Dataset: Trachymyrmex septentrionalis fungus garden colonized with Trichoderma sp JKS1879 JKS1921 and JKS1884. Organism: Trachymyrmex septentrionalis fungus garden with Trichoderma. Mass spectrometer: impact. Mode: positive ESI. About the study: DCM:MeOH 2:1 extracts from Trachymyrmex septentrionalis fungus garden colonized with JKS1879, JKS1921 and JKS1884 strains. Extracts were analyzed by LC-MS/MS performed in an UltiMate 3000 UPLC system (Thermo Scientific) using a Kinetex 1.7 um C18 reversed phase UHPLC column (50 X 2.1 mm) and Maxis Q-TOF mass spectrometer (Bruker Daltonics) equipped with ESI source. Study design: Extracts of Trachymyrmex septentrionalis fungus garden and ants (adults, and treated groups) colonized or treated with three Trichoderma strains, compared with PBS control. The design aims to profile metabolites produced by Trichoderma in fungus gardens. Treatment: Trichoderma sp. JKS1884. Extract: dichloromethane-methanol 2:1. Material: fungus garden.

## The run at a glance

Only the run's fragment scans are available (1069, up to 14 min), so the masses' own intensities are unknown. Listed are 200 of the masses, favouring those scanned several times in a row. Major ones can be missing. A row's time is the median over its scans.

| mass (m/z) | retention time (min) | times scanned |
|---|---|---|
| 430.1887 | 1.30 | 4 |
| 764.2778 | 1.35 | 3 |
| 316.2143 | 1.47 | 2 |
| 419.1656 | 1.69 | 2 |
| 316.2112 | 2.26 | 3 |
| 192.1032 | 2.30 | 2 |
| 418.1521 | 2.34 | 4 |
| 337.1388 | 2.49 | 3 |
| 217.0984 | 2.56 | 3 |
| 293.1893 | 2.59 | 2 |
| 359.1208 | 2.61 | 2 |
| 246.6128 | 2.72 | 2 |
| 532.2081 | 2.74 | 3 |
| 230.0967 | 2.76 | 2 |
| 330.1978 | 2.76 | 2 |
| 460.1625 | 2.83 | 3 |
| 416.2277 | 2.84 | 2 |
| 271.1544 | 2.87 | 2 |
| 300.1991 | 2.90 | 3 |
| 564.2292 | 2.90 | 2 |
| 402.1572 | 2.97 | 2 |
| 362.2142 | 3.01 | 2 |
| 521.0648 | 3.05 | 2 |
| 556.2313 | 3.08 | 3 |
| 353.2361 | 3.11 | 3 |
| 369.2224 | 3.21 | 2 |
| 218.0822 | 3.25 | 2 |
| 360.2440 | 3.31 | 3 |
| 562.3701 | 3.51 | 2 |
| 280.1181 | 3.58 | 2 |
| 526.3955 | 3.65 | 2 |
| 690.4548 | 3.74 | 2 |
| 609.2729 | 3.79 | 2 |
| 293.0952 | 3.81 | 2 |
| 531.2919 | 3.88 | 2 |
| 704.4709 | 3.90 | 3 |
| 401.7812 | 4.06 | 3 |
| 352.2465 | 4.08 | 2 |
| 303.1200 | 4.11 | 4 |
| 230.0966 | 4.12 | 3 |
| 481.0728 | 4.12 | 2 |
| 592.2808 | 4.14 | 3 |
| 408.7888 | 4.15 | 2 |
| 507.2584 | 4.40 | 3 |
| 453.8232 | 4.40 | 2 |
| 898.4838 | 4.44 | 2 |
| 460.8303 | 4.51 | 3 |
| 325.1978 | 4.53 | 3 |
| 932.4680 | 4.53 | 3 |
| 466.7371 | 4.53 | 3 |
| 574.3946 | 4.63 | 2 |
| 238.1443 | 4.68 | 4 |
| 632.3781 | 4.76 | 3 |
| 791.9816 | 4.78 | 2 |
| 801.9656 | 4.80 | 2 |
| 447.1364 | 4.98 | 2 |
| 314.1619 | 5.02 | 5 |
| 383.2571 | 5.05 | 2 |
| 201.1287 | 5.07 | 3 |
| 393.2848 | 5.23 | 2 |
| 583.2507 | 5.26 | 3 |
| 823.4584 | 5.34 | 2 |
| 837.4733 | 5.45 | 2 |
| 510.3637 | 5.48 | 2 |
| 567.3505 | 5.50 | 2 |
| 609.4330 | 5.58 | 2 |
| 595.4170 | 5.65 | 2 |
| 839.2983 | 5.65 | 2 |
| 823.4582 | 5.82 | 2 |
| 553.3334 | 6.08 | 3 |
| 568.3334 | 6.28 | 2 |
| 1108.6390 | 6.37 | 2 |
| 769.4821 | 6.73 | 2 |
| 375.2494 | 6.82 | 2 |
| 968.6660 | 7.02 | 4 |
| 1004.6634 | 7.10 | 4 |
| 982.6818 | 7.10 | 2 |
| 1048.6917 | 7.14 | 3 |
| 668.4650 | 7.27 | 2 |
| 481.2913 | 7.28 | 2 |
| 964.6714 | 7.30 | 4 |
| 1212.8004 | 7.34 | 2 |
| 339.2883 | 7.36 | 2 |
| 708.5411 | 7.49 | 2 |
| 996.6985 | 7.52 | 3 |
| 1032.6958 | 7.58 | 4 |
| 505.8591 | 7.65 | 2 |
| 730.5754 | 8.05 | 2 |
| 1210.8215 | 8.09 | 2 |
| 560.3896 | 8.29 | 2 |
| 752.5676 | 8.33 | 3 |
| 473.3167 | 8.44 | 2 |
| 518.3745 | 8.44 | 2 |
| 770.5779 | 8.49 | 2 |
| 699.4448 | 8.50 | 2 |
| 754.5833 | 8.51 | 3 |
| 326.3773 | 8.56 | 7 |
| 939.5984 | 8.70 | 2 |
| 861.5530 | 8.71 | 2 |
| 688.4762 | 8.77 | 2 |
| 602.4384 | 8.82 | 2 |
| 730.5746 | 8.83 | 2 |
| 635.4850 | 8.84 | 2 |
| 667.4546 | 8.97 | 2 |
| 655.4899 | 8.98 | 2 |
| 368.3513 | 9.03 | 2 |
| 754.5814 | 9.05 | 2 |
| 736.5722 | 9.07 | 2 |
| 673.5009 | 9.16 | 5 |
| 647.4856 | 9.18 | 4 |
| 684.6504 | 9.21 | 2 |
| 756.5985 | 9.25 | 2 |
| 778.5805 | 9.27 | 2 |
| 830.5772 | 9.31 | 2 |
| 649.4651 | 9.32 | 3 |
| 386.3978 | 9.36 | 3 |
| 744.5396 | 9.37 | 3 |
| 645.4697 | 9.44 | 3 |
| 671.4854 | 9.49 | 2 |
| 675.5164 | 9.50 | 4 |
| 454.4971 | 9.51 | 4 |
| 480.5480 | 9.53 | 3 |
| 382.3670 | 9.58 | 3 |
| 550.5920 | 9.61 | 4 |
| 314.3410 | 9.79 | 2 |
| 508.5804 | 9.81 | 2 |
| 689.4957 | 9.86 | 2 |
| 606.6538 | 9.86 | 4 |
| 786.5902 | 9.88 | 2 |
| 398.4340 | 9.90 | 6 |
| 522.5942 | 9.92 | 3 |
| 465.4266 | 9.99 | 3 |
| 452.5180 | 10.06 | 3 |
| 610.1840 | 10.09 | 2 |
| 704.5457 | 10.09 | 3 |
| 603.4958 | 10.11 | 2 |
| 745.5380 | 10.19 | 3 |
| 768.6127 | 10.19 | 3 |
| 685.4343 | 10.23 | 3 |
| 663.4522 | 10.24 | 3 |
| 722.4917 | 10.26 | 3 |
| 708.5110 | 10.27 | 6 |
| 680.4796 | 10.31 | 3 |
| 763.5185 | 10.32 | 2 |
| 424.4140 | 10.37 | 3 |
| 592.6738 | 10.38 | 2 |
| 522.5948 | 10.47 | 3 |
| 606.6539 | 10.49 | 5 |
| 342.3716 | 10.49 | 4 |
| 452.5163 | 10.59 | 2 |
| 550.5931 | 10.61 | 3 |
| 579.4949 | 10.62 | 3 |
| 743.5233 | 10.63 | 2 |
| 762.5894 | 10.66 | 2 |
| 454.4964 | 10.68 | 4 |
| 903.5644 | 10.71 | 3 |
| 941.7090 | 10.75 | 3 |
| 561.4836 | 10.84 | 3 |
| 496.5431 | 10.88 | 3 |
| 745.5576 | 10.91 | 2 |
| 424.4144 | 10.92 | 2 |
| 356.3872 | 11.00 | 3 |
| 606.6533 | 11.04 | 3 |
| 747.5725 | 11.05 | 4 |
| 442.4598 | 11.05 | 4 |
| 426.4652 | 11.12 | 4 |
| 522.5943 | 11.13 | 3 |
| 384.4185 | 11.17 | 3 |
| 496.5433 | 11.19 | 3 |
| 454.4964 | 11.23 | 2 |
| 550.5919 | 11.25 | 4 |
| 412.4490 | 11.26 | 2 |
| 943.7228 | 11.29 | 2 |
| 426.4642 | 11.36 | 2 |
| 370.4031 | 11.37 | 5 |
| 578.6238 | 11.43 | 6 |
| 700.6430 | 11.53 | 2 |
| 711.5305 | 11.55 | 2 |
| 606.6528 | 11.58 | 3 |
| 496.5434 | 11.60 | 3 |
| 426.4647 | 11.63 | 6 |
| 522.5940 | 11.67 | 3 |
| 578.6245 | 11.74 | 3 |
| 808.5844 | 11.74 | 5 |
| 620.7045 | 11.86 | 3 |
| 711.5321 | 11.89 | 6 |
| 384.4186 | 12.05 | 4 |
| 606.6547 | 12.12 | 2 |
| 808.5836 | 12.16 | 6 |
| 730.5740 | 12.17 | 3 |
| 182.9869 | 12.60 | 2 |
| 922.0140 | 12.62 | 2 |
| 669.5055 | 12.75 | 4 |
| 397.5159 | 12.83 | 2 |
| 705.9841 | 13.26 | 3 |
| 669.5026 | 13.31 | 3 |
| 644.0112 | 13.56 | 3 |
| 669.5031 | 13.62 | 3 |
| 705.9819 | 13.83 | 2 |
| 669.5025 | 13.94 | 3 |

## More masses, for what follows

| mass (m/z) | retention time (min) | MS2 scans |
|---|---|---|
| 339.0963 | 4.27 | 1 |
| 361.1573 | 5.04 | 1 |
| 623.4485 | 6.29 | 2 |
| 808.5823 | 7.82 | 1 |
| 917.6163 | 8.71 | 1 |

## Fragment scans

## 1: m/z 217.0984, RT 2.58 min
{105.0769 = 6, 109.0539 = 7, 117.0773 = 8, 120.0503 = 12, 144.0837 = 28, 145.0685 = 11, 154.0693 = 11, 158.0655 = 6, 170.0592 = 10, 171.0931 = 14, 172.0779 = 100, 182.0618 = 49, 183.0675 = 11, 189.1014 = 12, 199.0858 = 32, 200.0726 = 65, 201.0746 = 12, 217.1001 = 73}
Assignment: Likely formula C12H12N2O2 ([M+H]+, ion C12H13N2O2+). Confidence 0.83.
Annotated peaks:
  217.1001 C12H13N2O2+ precursor
  200.0726 C12H10NO2+ (NH3 lost)
  182.0618 C12H8NO+ (H2O + NH3 lost)
  172.0779 C11H10NO+ (CH3NO lost)
  171.0931 C11H11N2+ (CH2O2 lost)

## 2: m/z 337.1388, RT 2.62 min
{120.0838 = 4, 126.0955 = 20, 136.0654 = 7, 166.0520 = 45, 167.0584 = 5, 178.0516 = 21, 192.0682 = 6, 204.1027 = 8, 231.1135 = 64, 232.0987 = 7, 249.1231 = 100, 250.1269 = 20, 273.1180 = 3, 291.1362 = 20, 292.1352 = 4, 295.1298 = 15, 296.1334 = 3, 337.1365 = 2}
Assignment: Likely formula C16H20N2O6 ([M+H]+, ion C16H21N2O6+). Confidence 0.86. Class: Carboxylic acids and derivatives.
Annotated peaks:
  295.1298 C14H19N2O5+ (C2H2O lost)
  291.1362 C15H19N2O4+ (CH2O2 lost)
  249.1231 C13H17N2O3+ (C3H4O3 lost)
  232.0987 C13H14NO3+
  231.1135 C13H15N2O2+
  204.1027 C12H14NO2+
  178.0516 C9H8NO3+
  166.0520 C8H8NO3+

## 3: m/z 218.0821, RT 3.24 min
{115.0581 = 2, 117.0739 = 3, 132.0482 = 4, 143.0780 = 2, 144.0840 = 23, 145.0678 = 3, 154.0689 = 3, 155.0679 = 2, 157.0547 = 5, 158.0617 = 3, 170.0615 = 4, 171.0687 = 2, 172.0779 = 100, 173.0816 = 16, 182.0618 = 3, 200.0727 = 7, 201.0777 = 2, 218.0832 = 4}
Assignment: Likely formula C12H11NO3 ([M+H]+, ion C12H12NO3+). Confidence 0.94.
Annotated peaks:
  218.0832 C12H12NO3+ precursor
  200.0727 C12H10NO2+ (H2O lost)
  172.0779 C11H10NO+ (CH2O2 lost)
  170.0615 C11H8NO+ (CH4O2 lost)

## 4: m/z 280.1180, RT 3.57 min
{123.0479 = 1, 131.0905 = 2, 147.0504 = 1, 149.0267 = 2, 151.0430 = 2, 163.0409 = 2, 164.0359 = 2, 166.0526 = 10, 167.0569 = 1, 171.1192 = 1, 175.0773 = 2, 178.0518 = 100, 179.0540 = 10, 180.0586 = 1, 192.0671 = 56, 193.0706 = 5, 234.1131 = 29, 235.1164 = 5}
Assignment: Likely formula C14H17NO5 ([M+H]+, ion C14H18NO5+). Confidence 1.00. Class: Carboxylic acids and derivatives.
Candidates for C14H17NO5 [M+H]+, with the chance of each:
  CC(C)CC(C(=O)O)N1Cc2c(O)cc(O)cc2C1=O (in silico) (22%)
  not listed (78%)
Annotated peaks:
  234.1131 C13H16NO3+ (CH2O2 lost)
  192.0671 C10H10NO3+ (C4H8O2 lost)
  178.0518 C9H8NO3+

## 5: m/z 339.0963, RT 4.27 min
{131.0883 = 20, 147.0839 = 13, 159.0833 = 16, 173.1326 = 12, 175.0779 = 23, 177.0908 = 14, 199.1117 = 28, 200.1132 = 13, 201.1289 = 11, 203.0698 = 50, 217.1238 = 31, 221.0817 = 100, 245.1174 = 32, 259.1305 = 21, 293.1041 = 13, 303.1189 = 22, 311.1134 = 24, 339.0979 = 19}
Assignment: [M+Na]+ of C15H21ClO5; probably Heptelidic acid chlorohydrin, CC(C)C1CCC(O)(CCl)C2C(=O)OCC(C(=O)O)=CC12 or a near isomer. Confidence 0.76. Class: Prenol lipids.
Candidates for C15H21ClO5 [M+Na]+, with the chance of each:
  Heptelidic acid chlorohydrin, CC(C)C1CCC(O)(CCl)C2C(=O)OCC(C(=O)O)=CC12 (50%)
  not listed (50%)
Annotated peaks:
  339.0979 C15H21ClNaO5+ precursor
  259.1305 C14H20NaO3+ (CHClO2 lost)
  221.0817 C12H13O4+
  217.1238 C14H17O2+
  201.1289 C14H17O+
  173.1326 C13H17+

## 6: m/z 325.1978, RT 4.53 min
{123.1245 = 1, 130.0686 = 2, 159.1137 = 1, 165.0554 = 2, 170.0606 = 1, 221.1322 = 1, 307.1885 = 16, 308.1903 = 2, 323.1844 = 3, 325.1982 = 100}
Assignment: Likely formula C16H30O5 ([M+Na]+, ion C16H30NaO5+). Confidence 0.76.
Candidates for C16H30O5 [M+Na]+, with the chance of each:
  Gemcabene, CC(C)(CCCCOCCCCC(C)(C)C(=O)O)C(=O)O (41%)
  not listed (59%)
Annotated peaks:
  325.1982 C16H30NaO5+ precursor
  307.1885 C16H28NaO4+ (H2O lost)

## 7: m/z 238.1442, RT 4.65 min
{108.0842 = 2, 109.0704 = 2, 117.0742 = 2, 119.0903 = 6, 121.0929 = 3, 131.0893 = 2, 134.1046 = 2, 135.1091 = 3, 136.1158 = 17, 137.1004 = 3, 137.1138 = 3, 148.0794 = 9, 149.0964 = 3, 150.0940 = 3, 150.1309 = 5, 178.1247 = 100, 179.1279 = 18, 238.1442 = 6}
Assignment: Likely formula C13H19NO3 ([M+H]+, ion C13H20NO3+). A better scan would help confirm this. Confidence 0.83.
Annotated peaks:
  238.1442 C13H20NO3+ precursor
  178.1247 C11H16NO+ (C2H4O2 lost)

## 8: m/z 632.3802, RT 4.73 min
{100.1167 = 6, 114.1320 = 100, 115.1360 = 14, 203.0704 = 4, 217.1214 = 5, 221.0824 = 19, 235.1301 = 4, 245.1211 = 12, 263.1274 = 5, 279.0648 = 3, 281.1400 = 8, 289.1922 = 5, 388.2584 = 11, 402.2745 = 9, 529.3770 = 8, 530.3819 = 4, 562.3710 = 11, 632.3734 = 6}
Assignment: Likely formula C36H49N5O5 ([M+H]+, ion C36H50N5O5+). Much of the strong signal is not assigned to this ion.

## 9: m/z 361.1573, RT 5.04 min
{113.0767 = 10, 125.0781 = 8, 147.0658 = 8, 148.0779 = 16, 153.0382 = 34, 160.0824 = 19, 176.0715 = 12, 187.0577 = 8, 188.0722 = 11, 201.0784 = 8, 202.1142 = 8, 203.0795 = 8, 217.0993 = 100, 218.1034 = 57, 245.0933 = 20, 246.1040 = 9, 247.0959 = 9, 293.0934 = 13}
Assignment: [M+H]+ of C19H24N2O3S; probably Fusaperazine E, CSC1C(=O)N(C)C(=Cc2ccc(OCC=C(C)C)cc2)C(=O)N1C or a near isomer. Confidence 0.85. Class: Carboxylic acids and derivatives.
Candidates for C19H24N2O3S [M+H]+, with the chance of each:
  Fusaperazine E, CSC1C(=O)N(C)C(=Cc2ccc(OCC=C(C)C)cc2)C(=O)N1C (39%)
  not listed (61%)
Annotated peaks:
  245.0933 C13H13N2O3+
  217.0993 C12H13N2O2+
  188.0722 C11H10NO2+
  187.0577 C12H11S+
  176.0715 C10H10NO2+
  153.0382 C8H9OS+

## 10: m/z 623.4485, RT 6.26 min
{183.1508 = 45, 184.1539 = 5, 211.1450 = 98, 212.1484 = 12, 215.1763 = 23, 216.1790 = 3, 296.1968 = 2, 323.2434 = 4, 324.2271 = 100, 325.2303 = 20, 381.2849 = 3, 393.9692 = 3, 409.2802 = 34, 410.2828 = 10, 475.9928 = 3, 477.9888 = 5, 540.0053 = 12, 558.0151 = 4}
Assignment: Tentatively CCC(C)C(NC(=O)C1CCCN1)C(=O)NC(CC(C)C)C(=O)NC(C)(C)C(=O)N1CCCC1C(=O)NC(CO)CC(C)C or a related isomer (C32H58N6O6, [M+H]+). Confidence 0.51.
Candidates for C32H58N6O6 [M+H]+, with the chance of each:
  CCC(C)C(NC(=O)C1CCCN1)C(=O)NC(CC(C)C)C(=O)NC(C)(C)C(=O)N1CCCC1C(=O)NC(CO)CC(C)C (17%)
  CC(C)CC(CO)NC(=O)C1CCCN1C(=O)C(C)(C)NC(=O)C(CC(C)C)NC(=O)C1CCCN1C(=O)C(N)CC(C)C (in silico) (3%)
  not listed (80%)
Annotated peaks:
  324.2271 C12H30N5O5+
  215.1763 C11H23N2O2+
  211.1450 C11H19N2O2+
  183.1508 C10H19N2O+

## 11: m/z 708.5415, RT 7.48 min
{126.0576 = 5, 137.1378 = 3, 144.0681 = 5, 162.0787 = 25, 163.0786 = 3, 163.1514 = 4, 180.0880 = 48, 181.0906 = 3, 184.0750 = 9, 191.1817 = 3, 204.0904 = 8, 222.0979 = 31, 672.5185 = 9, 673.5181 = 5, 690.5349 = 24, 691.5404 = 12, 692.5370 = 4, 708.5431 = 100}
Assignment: [M+H]+ of C41H73NO8; best candidate, uncertain: Bacteriohopanetetrol carbapseudopentose ether, CC(CCC(O)C(O)C(O)COC1C(N)C(O)C(O)C1(O)CO)C1CCC2(C)C1CCC1(C)C2CCC2C3(C)CCCC(C)(C)C3CCC21C. Confidence 0.57. Class: Prenol lipids.
Candidates for C41H73NO8 [M+H]+, with the chance of each:
  Bacteriohopanetetrol carbapseudopentose ether, CC(CCC(O)C(O)C(O)COC1C(N)C(O)C(O)C1(O)CO)C1CCC2(C)C1CCC1(C)C2CCC2C3(C)CCCC(C)(C)C3CCC21C (57%)
  Bacteriohopanetetrol glucosamine, CC(CCC(O)C(O)C(O)COC1OC(CO)C(O)C(O)C1N)C1CCC2(C)C1CCC1(C)C2CCC2C3(C)CCCC(C)(C)C3CCC21C (5%)
  not listed (38%)
Annotated peaks:
  708.5431 C41H74NO8+ precursor
  691.5404 C41H73NO7+•
  690.5349 C41H72NO7+ (H2O lost)
  672.5185 C41H70NO6+ (2 H2O lost)
  222.0979 C8H16NO6+
  191.1817 C14H23+
  180.0880 C6H14NO5+

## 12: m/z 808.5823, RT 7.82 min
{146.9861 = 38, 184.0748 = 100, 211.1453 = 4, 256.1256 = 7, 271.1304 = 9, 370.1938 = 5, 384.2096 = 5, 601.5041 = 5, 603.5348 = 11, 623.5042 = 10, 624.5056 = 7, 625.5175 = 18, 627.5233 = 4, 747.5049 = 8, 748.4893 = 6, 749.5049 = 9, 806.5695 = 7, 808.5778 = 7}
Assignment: Tentatively the lipid PC 38:5 (C46H82NO8P, [M+H]+). A better scan would help confirm this. Confidence 0.62.
Annotated peaks:
  603.5348 C39H71O4+
  271.1304 C10H24O6P+
  211.1453 C9H24O3P+
  184.0748 C5H15NO4P+
  146.9861 C4H4O4P+

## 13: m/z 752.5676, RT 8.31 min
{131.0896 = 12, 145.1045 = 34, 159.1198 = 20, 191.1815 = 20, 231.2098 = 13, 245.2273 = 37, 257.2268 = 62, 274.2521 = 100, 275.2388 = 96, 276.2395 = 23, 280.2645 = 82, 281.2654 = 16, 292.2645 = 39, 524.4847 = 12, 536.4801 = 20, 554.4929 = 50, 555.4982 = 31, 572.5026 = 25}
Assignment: Probably HexCer 37:4;O3, C43H77NO9, as [M+H]+. Confidence 0.78.
Annotated peaks:
  524.4847 C36H62NO+
  292.2645 C19H34NO+
  280.2645 C18H34NO+
  275.2388 C19H31O+
  257.2268 C19H29+
  245.2273 C18H29+
  191.1815 C14H23+

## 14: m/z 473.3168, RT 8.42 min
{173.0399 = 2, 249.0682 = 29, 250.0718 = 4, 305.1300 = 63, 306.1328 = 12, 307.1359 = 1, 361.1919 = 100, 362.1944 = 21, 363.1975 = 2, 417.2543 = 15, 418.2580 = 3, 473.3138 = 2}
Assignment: Likely formula C29H45O3P ([M+H]+, ion C29H46O3P+). Confidence 0.94. Class: Benzene and substituted derivatives.
Candidates for C29H45O3P [M+H]+, with the chance of each:
  CC(C)(C)c1ccc(OP(C)(=O)Oc2ccc(C(C)(C)C)cc2C(C)(C)C)c(C(C)(C)C)c1 (25%)
  bis(2,4-ditert-butylphenyl) methyl phosphite, COP(Oc1ccc(C(C)(C)C)cc1C(C)(C)C)Oc1ccc(C(C)(C)C)cc1C(C)(C)C (14%)
  Cc1cc(C(C)(C)C)c(OP(O)Oc2ccc(C(C)(C)C)cc2C(C)(C)C)c(C(C)(C)C)c1 (11%)
  not listed (50%)
Annotated peaks:
  417.2543 C25H38O3P+ (C4H8 lost)
  361.1919 C21H30O3P+
  305.1300 C17H22O3P+
  249.0682 C13H14O3P+

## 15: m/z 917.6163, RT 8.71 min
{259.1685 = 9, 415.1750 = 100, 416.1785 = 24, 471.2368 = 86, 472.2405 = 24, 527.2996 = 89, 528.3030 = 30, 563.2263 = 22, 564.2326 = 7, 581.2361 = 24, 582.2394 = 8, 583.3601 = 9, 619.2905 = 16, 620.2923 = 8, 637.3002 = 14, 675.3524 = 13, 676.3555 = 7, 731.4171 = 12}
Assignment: [M+H]+ of C56H84O10; best candidate, uncertain: CC(C)(C)c1cc(CCC(=O)OCC(CO)(COC(=O)CCc2cc(C(C)(C)C)c(O)c(C(C)(C)C)c2)COC(=O)CCc2cc(C(C)(C)C)c(O)c(C(C)(C)C)c2)cc(C(C)(C)C)c1O. A better scan would help confirm this. Confidence 0.67.
Candidates for C56H84O10 [M+H]+, with the chance of each:
  CC(C)(C)c1cc(CCC(=O)OCC(CO)(COC(=O)CCc2cc(C(C)(C)C)c(O)c(C(C)(C)C)c2)COC(=O)CCc2cc(C(C)(C)C)c(O)c(C(C)(C)C)c2)cc(C(C)(C)C)c1O (67%)
  not listed (33%)
Annotated peaks:
  731.4171 C44H59O9+
  675.3524 C40H51O9+
  637.3002 C36H45O10+
  619.2905 C36H43O9+
  563.2263 C32H35O9+
  527.2996 C31H43O7+
  415.1750 C23H27O7+

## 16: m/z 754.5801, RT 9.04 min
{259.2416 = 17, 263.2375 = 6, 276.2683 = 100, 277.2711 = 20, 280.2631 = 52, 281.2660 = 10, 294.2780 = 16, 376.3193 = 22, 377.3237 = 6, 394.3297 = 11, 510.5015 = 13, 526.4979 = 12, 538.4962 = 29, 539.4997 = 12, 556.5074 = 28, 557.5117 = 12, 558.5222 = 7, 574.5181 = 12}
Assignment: Likely formula C43H79NO9 ([M+H]+, ion C43H80NO9+). Confidence 0.99.
Annotated peaks:
  280.2631 C18H34NO+
  276.2683 C19H34N+
  263.2375 C18H31O+
  259.2416 C19H31+

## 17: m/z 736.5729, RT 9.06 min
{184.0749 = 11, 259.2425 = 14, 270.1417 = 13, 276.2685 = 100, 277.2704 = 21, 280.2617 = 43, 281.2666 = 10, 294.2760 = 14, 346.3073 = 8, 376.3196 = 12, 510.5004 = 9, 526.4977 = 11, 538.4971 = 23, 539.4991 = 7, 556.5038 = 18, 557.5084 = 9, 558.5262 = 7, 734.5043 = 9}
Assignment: Comes out with scan 16, and the two masses fit one molecule, C43H79NO9, as [M+H]+ there and [M+H-H2O]+ here. That would make the ion C43H78NO8+.
Annotated peaks:
  558.5262 C37H68NO2+
  557.5084 C41H65+
  556.5038 C41H64+•
  276.2685 C19H34N+
  270.1417 C21H18+•
  259.2425 C19H31+

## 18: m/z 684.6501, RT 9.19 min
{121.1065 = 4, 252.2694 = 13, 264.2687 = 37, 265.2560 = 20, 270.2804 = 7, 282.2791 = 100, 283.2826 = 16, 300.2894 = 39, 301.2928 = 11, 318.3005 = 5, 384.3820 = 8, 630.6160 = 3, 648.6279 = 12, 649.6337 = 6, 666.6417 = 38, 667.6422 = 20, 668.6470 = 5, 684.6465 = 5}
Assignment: Tentatively the lipid Cer 42:0;O4 (C42H85NO5, [M+H]+). Confidence 0.53.
Annotated peaks:
  684.6465 C42H86NO5+ precursor
  666.6417 C42H84NO4+ (H2O lost)
  648.6279 C42H82NO3+ (2 H2O lost)
  318.3005 C18H40NO3+
  300.2894 C18H38NO2+
  282.2791 C18H36NO+
  270.2804 C17H36NO+
  265.2560 C18H33O+
  264.2687 C18H34N+
  252.2694 C17H34N+

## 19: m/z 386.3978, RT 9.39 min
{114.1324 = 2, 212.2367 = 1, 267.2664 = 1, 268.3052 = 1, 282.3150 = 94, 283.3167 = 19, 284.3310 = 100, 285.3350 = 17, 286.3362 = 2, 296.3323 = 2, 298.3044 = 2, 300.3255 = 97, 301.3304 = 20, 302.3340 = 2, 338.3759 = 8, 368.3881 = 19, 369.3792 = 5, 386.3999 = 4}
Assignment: Likely formula C24H51NO2 ([M+H]+, ion C24H52NO2+). Confidence 0.72.
Annotated peaks:
  386.3999 C24H52NO2+ precursor
  368.3881 C24H50NO+ (H2O lost)
  300.3255 C19H42NO+ (C5H10O lost)
  284.3310 C19H42N+
  282.3150 C19H40N+

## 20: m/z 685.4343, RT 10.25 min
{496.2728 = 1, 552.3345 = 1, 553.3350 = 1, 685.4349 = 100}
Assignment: [M+Na]+ of C42H63O4P, probably Tris(2,4-di-tert-butylphenyl)phosphate, CC(C)(C)c1ccc(OP(=O)(Oc2ccc(C(C)(C)C)cc2C(C)(C)C)Oc2ccc(C(C)(C)C)cc2C(C)(C)C)c(C(C)(C)C)c1. Another ion of the same compound would help confirm this. Confidence 0.75.
Annotated peaks:
  685.4349 C42H63NaO4P+ precursor
  552.3345 C32H50NaO4P+•

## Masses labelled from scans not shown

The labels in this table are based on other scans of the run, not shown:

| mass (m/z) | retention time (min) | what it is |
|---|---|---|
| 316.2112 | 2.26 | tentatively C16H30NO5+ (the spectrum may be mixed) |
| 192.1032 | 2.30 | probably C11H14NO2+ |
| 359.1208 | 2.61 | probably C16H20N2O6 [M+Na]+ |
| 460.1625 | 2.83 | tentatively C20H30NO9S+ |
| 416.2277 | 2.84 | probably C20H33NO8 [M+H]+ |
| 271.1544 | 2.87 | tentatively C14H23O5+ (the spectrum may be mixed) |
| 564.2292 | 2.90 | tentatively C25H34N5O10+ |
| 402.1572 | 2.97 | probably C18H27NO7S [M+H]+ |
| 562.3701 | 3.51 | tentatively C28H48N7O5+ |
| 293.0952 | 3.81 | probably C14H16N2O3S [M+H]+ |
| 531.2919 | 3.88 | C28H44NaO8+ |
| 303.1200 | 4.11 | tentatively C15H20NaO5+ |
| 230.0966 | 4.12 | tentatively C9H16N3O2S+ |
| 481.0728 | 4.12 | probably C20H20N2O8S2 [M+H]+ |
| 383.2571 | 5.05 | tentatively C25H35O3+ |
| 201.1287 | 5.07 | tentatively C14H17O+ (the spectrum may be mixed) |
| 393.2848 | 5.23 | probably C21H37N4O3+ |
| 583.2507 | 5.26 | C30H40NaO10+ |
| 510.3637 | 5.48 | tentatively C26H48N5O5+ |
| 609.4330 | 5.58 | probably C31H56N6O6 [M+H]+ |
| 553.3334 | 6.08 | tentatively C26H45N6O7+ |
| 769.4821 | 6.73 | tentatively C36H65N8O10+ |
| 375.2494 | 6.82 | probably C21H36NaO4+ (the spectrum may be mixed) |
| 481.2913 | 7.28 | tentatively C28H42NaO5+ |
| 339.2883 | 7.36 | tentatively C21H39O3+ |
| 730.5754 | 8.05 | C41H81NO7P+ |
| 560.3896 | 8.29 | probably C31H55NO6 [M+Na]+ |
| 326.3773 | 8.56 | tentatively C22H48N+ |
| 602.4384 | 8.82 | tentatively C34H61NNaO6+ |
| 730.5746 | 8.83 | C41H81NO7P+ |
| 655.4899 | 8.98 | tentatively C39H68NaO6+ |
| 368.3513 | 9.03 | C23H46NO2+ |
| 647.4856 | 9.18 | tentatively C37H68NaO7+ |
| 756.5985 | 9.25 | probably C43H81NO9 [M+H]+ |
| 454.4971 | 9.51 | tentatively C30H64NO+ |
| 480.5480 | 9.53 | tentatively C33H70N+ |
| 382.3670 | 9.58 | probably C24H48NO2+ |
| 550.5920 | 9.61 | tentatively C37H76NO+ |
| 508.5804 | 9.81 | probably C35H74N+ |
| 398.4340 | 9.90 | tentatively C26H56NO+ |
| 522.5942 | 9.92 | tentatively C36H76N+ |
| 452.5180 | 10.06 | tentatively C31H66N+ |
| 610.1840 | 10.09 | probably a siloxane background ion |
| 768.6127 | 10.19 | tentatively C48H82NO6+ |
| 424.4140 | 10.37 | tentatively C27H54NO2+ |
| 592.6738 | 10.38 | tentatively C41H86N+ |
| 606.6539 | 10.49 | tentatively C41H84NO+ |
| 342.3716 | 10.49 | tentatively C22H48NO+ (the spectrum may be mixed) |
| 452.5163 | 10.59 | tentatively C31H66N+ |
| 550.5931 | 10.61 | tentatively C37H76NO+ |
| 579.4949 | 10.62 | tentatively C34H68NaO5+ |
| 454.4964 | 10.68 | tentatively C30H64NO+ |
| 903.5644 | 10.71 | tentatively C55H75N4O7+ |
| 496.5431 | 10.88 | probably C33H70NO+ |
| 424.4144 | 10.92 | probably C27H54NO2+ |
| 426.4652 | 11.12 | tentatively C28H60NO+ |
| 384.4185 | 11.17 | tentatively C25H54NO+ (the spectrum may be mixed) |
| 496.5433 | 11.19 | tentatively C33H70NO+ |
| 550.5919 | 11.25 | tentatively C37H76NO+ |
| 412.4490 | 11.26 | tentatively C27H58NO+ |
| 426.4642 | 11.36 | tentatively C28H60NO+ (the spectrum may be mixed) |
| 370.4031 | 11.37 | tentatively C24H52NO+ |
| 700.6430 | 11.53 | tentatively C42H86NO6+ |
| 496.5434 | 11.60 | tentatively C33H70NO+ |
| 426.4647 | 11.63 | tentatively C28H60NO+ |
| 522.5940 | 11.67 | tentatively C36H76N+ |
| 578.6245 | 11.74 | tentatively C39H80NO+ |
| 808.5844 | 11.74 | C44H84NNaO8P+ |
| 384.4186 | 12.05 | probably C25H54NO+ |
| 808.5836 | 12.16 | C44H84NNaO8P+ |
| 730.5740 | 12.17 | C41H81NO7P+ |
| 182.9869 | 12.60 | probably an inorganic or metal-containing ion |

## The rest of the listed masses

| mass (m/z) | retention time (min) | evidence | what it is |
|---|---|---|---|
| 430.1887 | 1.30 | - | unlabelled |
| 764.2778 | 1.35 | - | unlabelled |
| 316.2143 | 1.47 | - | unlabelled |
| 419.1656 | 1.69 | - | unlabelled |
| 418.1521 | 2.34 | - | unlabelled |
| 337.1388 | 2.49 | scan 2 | probably C16H20N2O6 [M+H]+ |
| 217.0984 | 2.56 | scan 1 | probably C12H12N2O2 [M+H]+ |
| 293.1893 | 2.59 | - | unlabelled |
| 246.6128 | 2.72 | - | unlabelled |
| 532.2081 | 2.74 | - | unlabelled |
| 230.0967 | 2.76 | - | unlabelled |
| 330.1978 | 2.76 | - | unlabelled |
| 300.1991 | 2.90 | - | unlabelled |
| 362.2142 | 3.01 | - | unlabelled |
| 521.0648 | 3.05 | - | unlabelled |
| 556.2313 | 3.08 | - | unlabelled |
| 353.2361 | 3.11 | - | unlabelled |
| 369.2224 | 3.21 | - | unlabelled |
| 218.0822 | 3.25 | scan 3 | probably C12H11NO3 [M+H]+ |
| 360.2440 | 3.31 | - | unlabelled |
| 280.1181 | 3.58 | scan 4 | probably C14H17NO5 [M+H]+ |
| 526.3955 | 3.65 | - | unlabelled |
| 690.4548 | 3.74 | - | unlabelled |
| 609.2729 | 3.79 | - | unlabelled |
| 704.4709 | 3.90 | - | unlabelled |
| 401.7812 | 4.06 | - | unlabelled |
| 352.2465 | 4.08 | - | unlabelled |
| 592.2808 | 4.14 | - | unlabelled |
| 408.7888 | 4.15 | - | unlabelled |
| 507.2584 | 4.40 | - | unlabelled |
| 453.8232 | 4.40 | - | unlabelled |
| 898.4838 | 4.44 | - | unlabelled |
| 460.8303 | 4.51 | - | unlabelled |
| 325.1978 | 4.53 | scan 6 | probably C16H30O5 [M+Na]+ |
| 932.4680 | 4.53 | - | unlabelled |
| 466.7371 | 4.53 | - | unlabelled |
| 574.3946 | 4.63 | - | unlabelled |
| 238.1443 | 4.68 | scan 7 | probably C13H19NO3 [M+H]+ |
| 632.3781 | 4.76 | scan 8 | probably C36H49N5O5 [M+H]+ (the spectrum may be mixed) |
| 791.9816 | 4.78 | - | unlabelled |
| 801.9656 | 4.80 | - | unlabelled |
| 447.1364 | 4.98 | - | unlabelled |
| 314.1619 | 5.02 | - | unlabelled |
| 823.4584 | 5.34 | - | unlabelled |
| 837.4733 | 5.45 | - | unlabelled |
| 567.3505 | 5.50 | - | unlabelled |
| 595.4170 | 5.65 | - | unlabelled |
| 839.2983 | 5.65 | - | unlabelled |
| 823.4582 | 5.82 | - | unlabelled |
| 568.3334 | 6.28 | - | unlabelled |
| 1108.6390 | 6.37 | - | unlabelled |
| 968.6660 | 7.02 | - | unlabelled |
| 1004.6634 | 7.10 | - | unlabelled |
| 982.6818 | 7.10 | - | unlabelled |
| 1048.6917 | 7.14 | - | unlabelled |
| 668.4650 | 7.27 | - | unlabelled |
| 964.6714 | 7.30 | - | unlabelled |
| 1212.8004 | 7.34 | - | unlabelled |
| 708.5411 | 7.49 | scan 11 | tentatively Bacteriohopanetetrol carbapseudopentose ether, C41H73NO8 [M+H]+ |
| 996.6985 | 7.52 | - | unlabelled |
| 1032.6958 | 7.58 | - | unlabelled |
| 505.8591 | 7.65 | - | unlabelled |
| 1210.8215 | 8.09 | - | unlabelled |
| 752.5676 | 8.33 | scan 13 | likely HexCer 37:4;O3, C43H77NO9 [M+H]+ |
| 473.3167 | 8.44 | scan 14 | probably C29H45O3P [M+H]+ |
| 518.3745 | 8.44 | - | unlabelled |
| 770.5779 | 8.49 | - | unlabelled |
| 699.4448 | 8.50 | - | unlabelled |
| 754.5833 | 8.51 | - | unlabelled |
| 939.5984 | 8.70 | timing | probably [M+Na]+ of the molecule that gives 917.6163 (C56H84O10), usually a lab contaminant |
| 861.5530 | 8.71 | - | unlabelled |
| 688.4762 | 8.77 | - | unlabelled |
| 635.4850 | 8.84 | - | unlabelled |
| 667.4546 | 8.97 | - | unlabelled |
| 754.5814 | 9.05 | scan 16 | probably C43H79NO9 [M+H]+ |
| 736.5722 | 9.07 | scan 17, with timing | probably [M+H-H2O]+ of the molecule that gives 754.5814 (C43H79NO9) |
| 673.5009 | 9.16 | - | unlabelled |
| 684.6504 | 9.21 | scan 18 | tentatively Cer 42:0;O4, C42H85NO5 [M+H]+ |
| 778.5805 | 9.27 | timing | probably [M+Na]+ of the molecule that gives 756.5985 (C43H81NO9) |
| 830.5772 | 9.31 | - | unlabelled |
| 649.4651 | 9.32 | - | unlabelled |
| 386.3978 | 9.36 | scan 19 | probably C24H51NO2 [M+H]+ |
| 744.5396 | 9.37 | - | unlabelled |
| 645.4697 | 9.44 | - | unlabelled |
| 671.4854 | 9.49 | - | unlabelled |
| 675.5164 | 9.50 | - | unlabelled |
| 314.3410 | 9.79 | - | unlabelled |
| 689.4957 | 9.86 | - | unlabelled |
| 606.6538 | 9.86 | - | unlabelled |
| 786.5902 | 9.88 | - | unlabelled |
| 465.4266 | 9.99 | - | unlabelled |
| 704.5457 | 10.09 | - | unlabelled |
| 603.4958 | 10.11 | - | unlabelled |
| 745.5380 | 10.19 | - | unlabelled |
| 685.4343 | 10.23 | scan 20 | likely Tris(2,4-di-tert-butylphenyl)phosphate, C42H63O4P [M+Na]+, usually a lab contaminant |
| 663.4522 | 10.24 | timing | probably [M+H]+ of the molecule that gives 685.4343 (likely Tris(2,4-di-tert-butylphenyl)phosphate), usually a lab contaminant |
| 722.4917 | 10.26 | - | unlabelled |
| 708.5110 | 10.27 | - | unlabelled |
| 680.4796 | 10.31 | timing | probably [M+NH4]+ of the molecule that gives 685.4343 (likely Tris(2,4-di-tert-butylphenyl)phosphate), usually a lab contaminant |
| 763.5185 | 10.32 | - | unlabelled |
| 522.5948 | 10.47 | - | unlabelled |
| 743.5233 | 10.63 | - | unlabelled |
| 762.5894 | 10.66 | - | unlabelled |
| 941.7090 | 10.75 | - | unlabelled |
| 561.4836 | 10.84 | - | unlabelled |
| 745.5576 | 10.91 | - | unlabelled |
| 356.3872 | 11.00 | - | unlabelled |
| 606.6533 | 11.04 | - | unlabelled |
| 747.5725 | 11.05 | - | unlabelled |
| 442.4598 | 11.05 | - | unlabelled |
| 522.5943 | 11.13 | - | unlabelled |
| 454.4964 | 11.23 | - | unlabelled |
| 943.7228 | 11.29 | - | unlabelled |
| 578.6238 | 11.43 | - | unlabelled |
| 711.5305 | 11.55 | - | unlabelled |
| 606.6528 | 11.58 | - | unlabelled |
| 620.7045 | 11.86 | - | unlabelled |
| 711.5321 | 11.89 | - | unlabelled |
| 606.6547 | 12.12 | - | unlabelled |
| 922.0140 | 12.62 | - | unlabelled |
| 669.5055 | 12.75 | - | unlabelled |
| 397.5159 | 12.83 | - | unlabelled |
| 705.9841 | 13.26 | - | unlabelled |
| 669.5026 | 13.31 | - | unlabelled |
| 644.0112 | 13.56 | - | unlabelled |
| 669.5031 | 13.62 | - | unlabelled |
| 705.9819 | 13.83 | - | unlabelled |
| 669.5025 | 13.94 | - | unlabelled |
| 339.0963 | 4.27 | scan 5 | likely Heptelidic acid chlorohydrin or an isomer, C15H21ClO5 [M+Na]+ |
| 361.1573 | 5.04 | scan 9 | likely Fusaperazine E or an isomer, C19H24N2O3S [M+H]+ |
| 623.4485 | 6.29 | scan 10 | tentatively CCC(C)C(NC(=O)C1CCCN1)C(=O)NC(CC(C)C)C(=O)NC(C)(C)C(=O)N1CCCC1C(=O)NC(CO)CC(C)C or an isomer, C32H58N6O6 [M+H]+ |
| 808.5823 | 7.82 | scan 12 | tentatively PC 38:5, C46H82NO8P [M+H]+ |
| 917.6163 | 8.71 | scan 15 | tentatively CC(C)(C)c1cc(CCC(=O)OCC(CO)(COC(=O)CCc2cc(C(C)(C)C)c(O)c(C(C)(C)C)c2)COC(=O)CCc2cc(C(C)(C)C)c(O)c(C(C)(C)C)c2)cc(C(C)(C)C)c1O, C56H84O10 [M+H]+, usually a lab contaminant |

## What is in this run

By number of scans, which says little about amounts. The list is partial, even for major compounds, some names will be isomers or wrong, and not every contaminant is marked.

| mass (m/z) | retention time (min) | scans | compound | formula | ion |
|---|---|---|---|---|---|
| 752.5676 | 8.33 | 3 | likely HexCer 37:4;O3 | C43H77NO9 | [M+H]+ |
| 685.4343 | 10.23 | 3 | likely Tris(2,4-di-tert-butylphenyl)phosphate, usually a lab contaminant | C42H63O4P | [M+Na]+ |
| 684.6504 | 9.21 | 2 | tentatively Cer 42:0;O4 | C42H85NO5 | [M+H]+ |
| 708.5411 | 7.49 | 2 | tentatively Bacteriohopanetetrol carbapseudopentose ether | C41H73NO8 | [M+H]+ |
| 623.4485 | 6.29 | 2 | tentatively CCC(C)C(NC(=O)C1CCCN1)C(=O)NC(CC(C)C)C(=O)NC(C)(C)C(=O)N1CCCC1C(=O)NC(CO)CC(C)C or an isomer | C32H58N6O6 | [M+H]+ |
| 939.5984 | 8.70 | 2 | tentatively CC(C)(C)c1cc(CCC(=O)OCC(CO)(COC(=O)CCc2cc(C(C)(C)C)c(O)c(C(C)(C)C)c2)COC(=O)CCc2cc(C(C)(C)C)c(O)c(C(C)(C)C)c2)cc(C(C)(C)C)c1O, usually a lab contaminant | C56H84O10 | probably [M+Na]+ |
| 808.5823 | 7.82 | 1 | tentatively PC 38:5 | C46H82NO8P | [M+H]+ |
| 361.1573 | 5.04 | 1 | likely Fusaperazine E or an isomer | C19H24N2O3S | [M+H]+ |
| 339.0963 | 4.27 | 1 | likely Heptelidic acid chlorohydrin or an isomer | C15H21ClO5 | [M+Na]+ |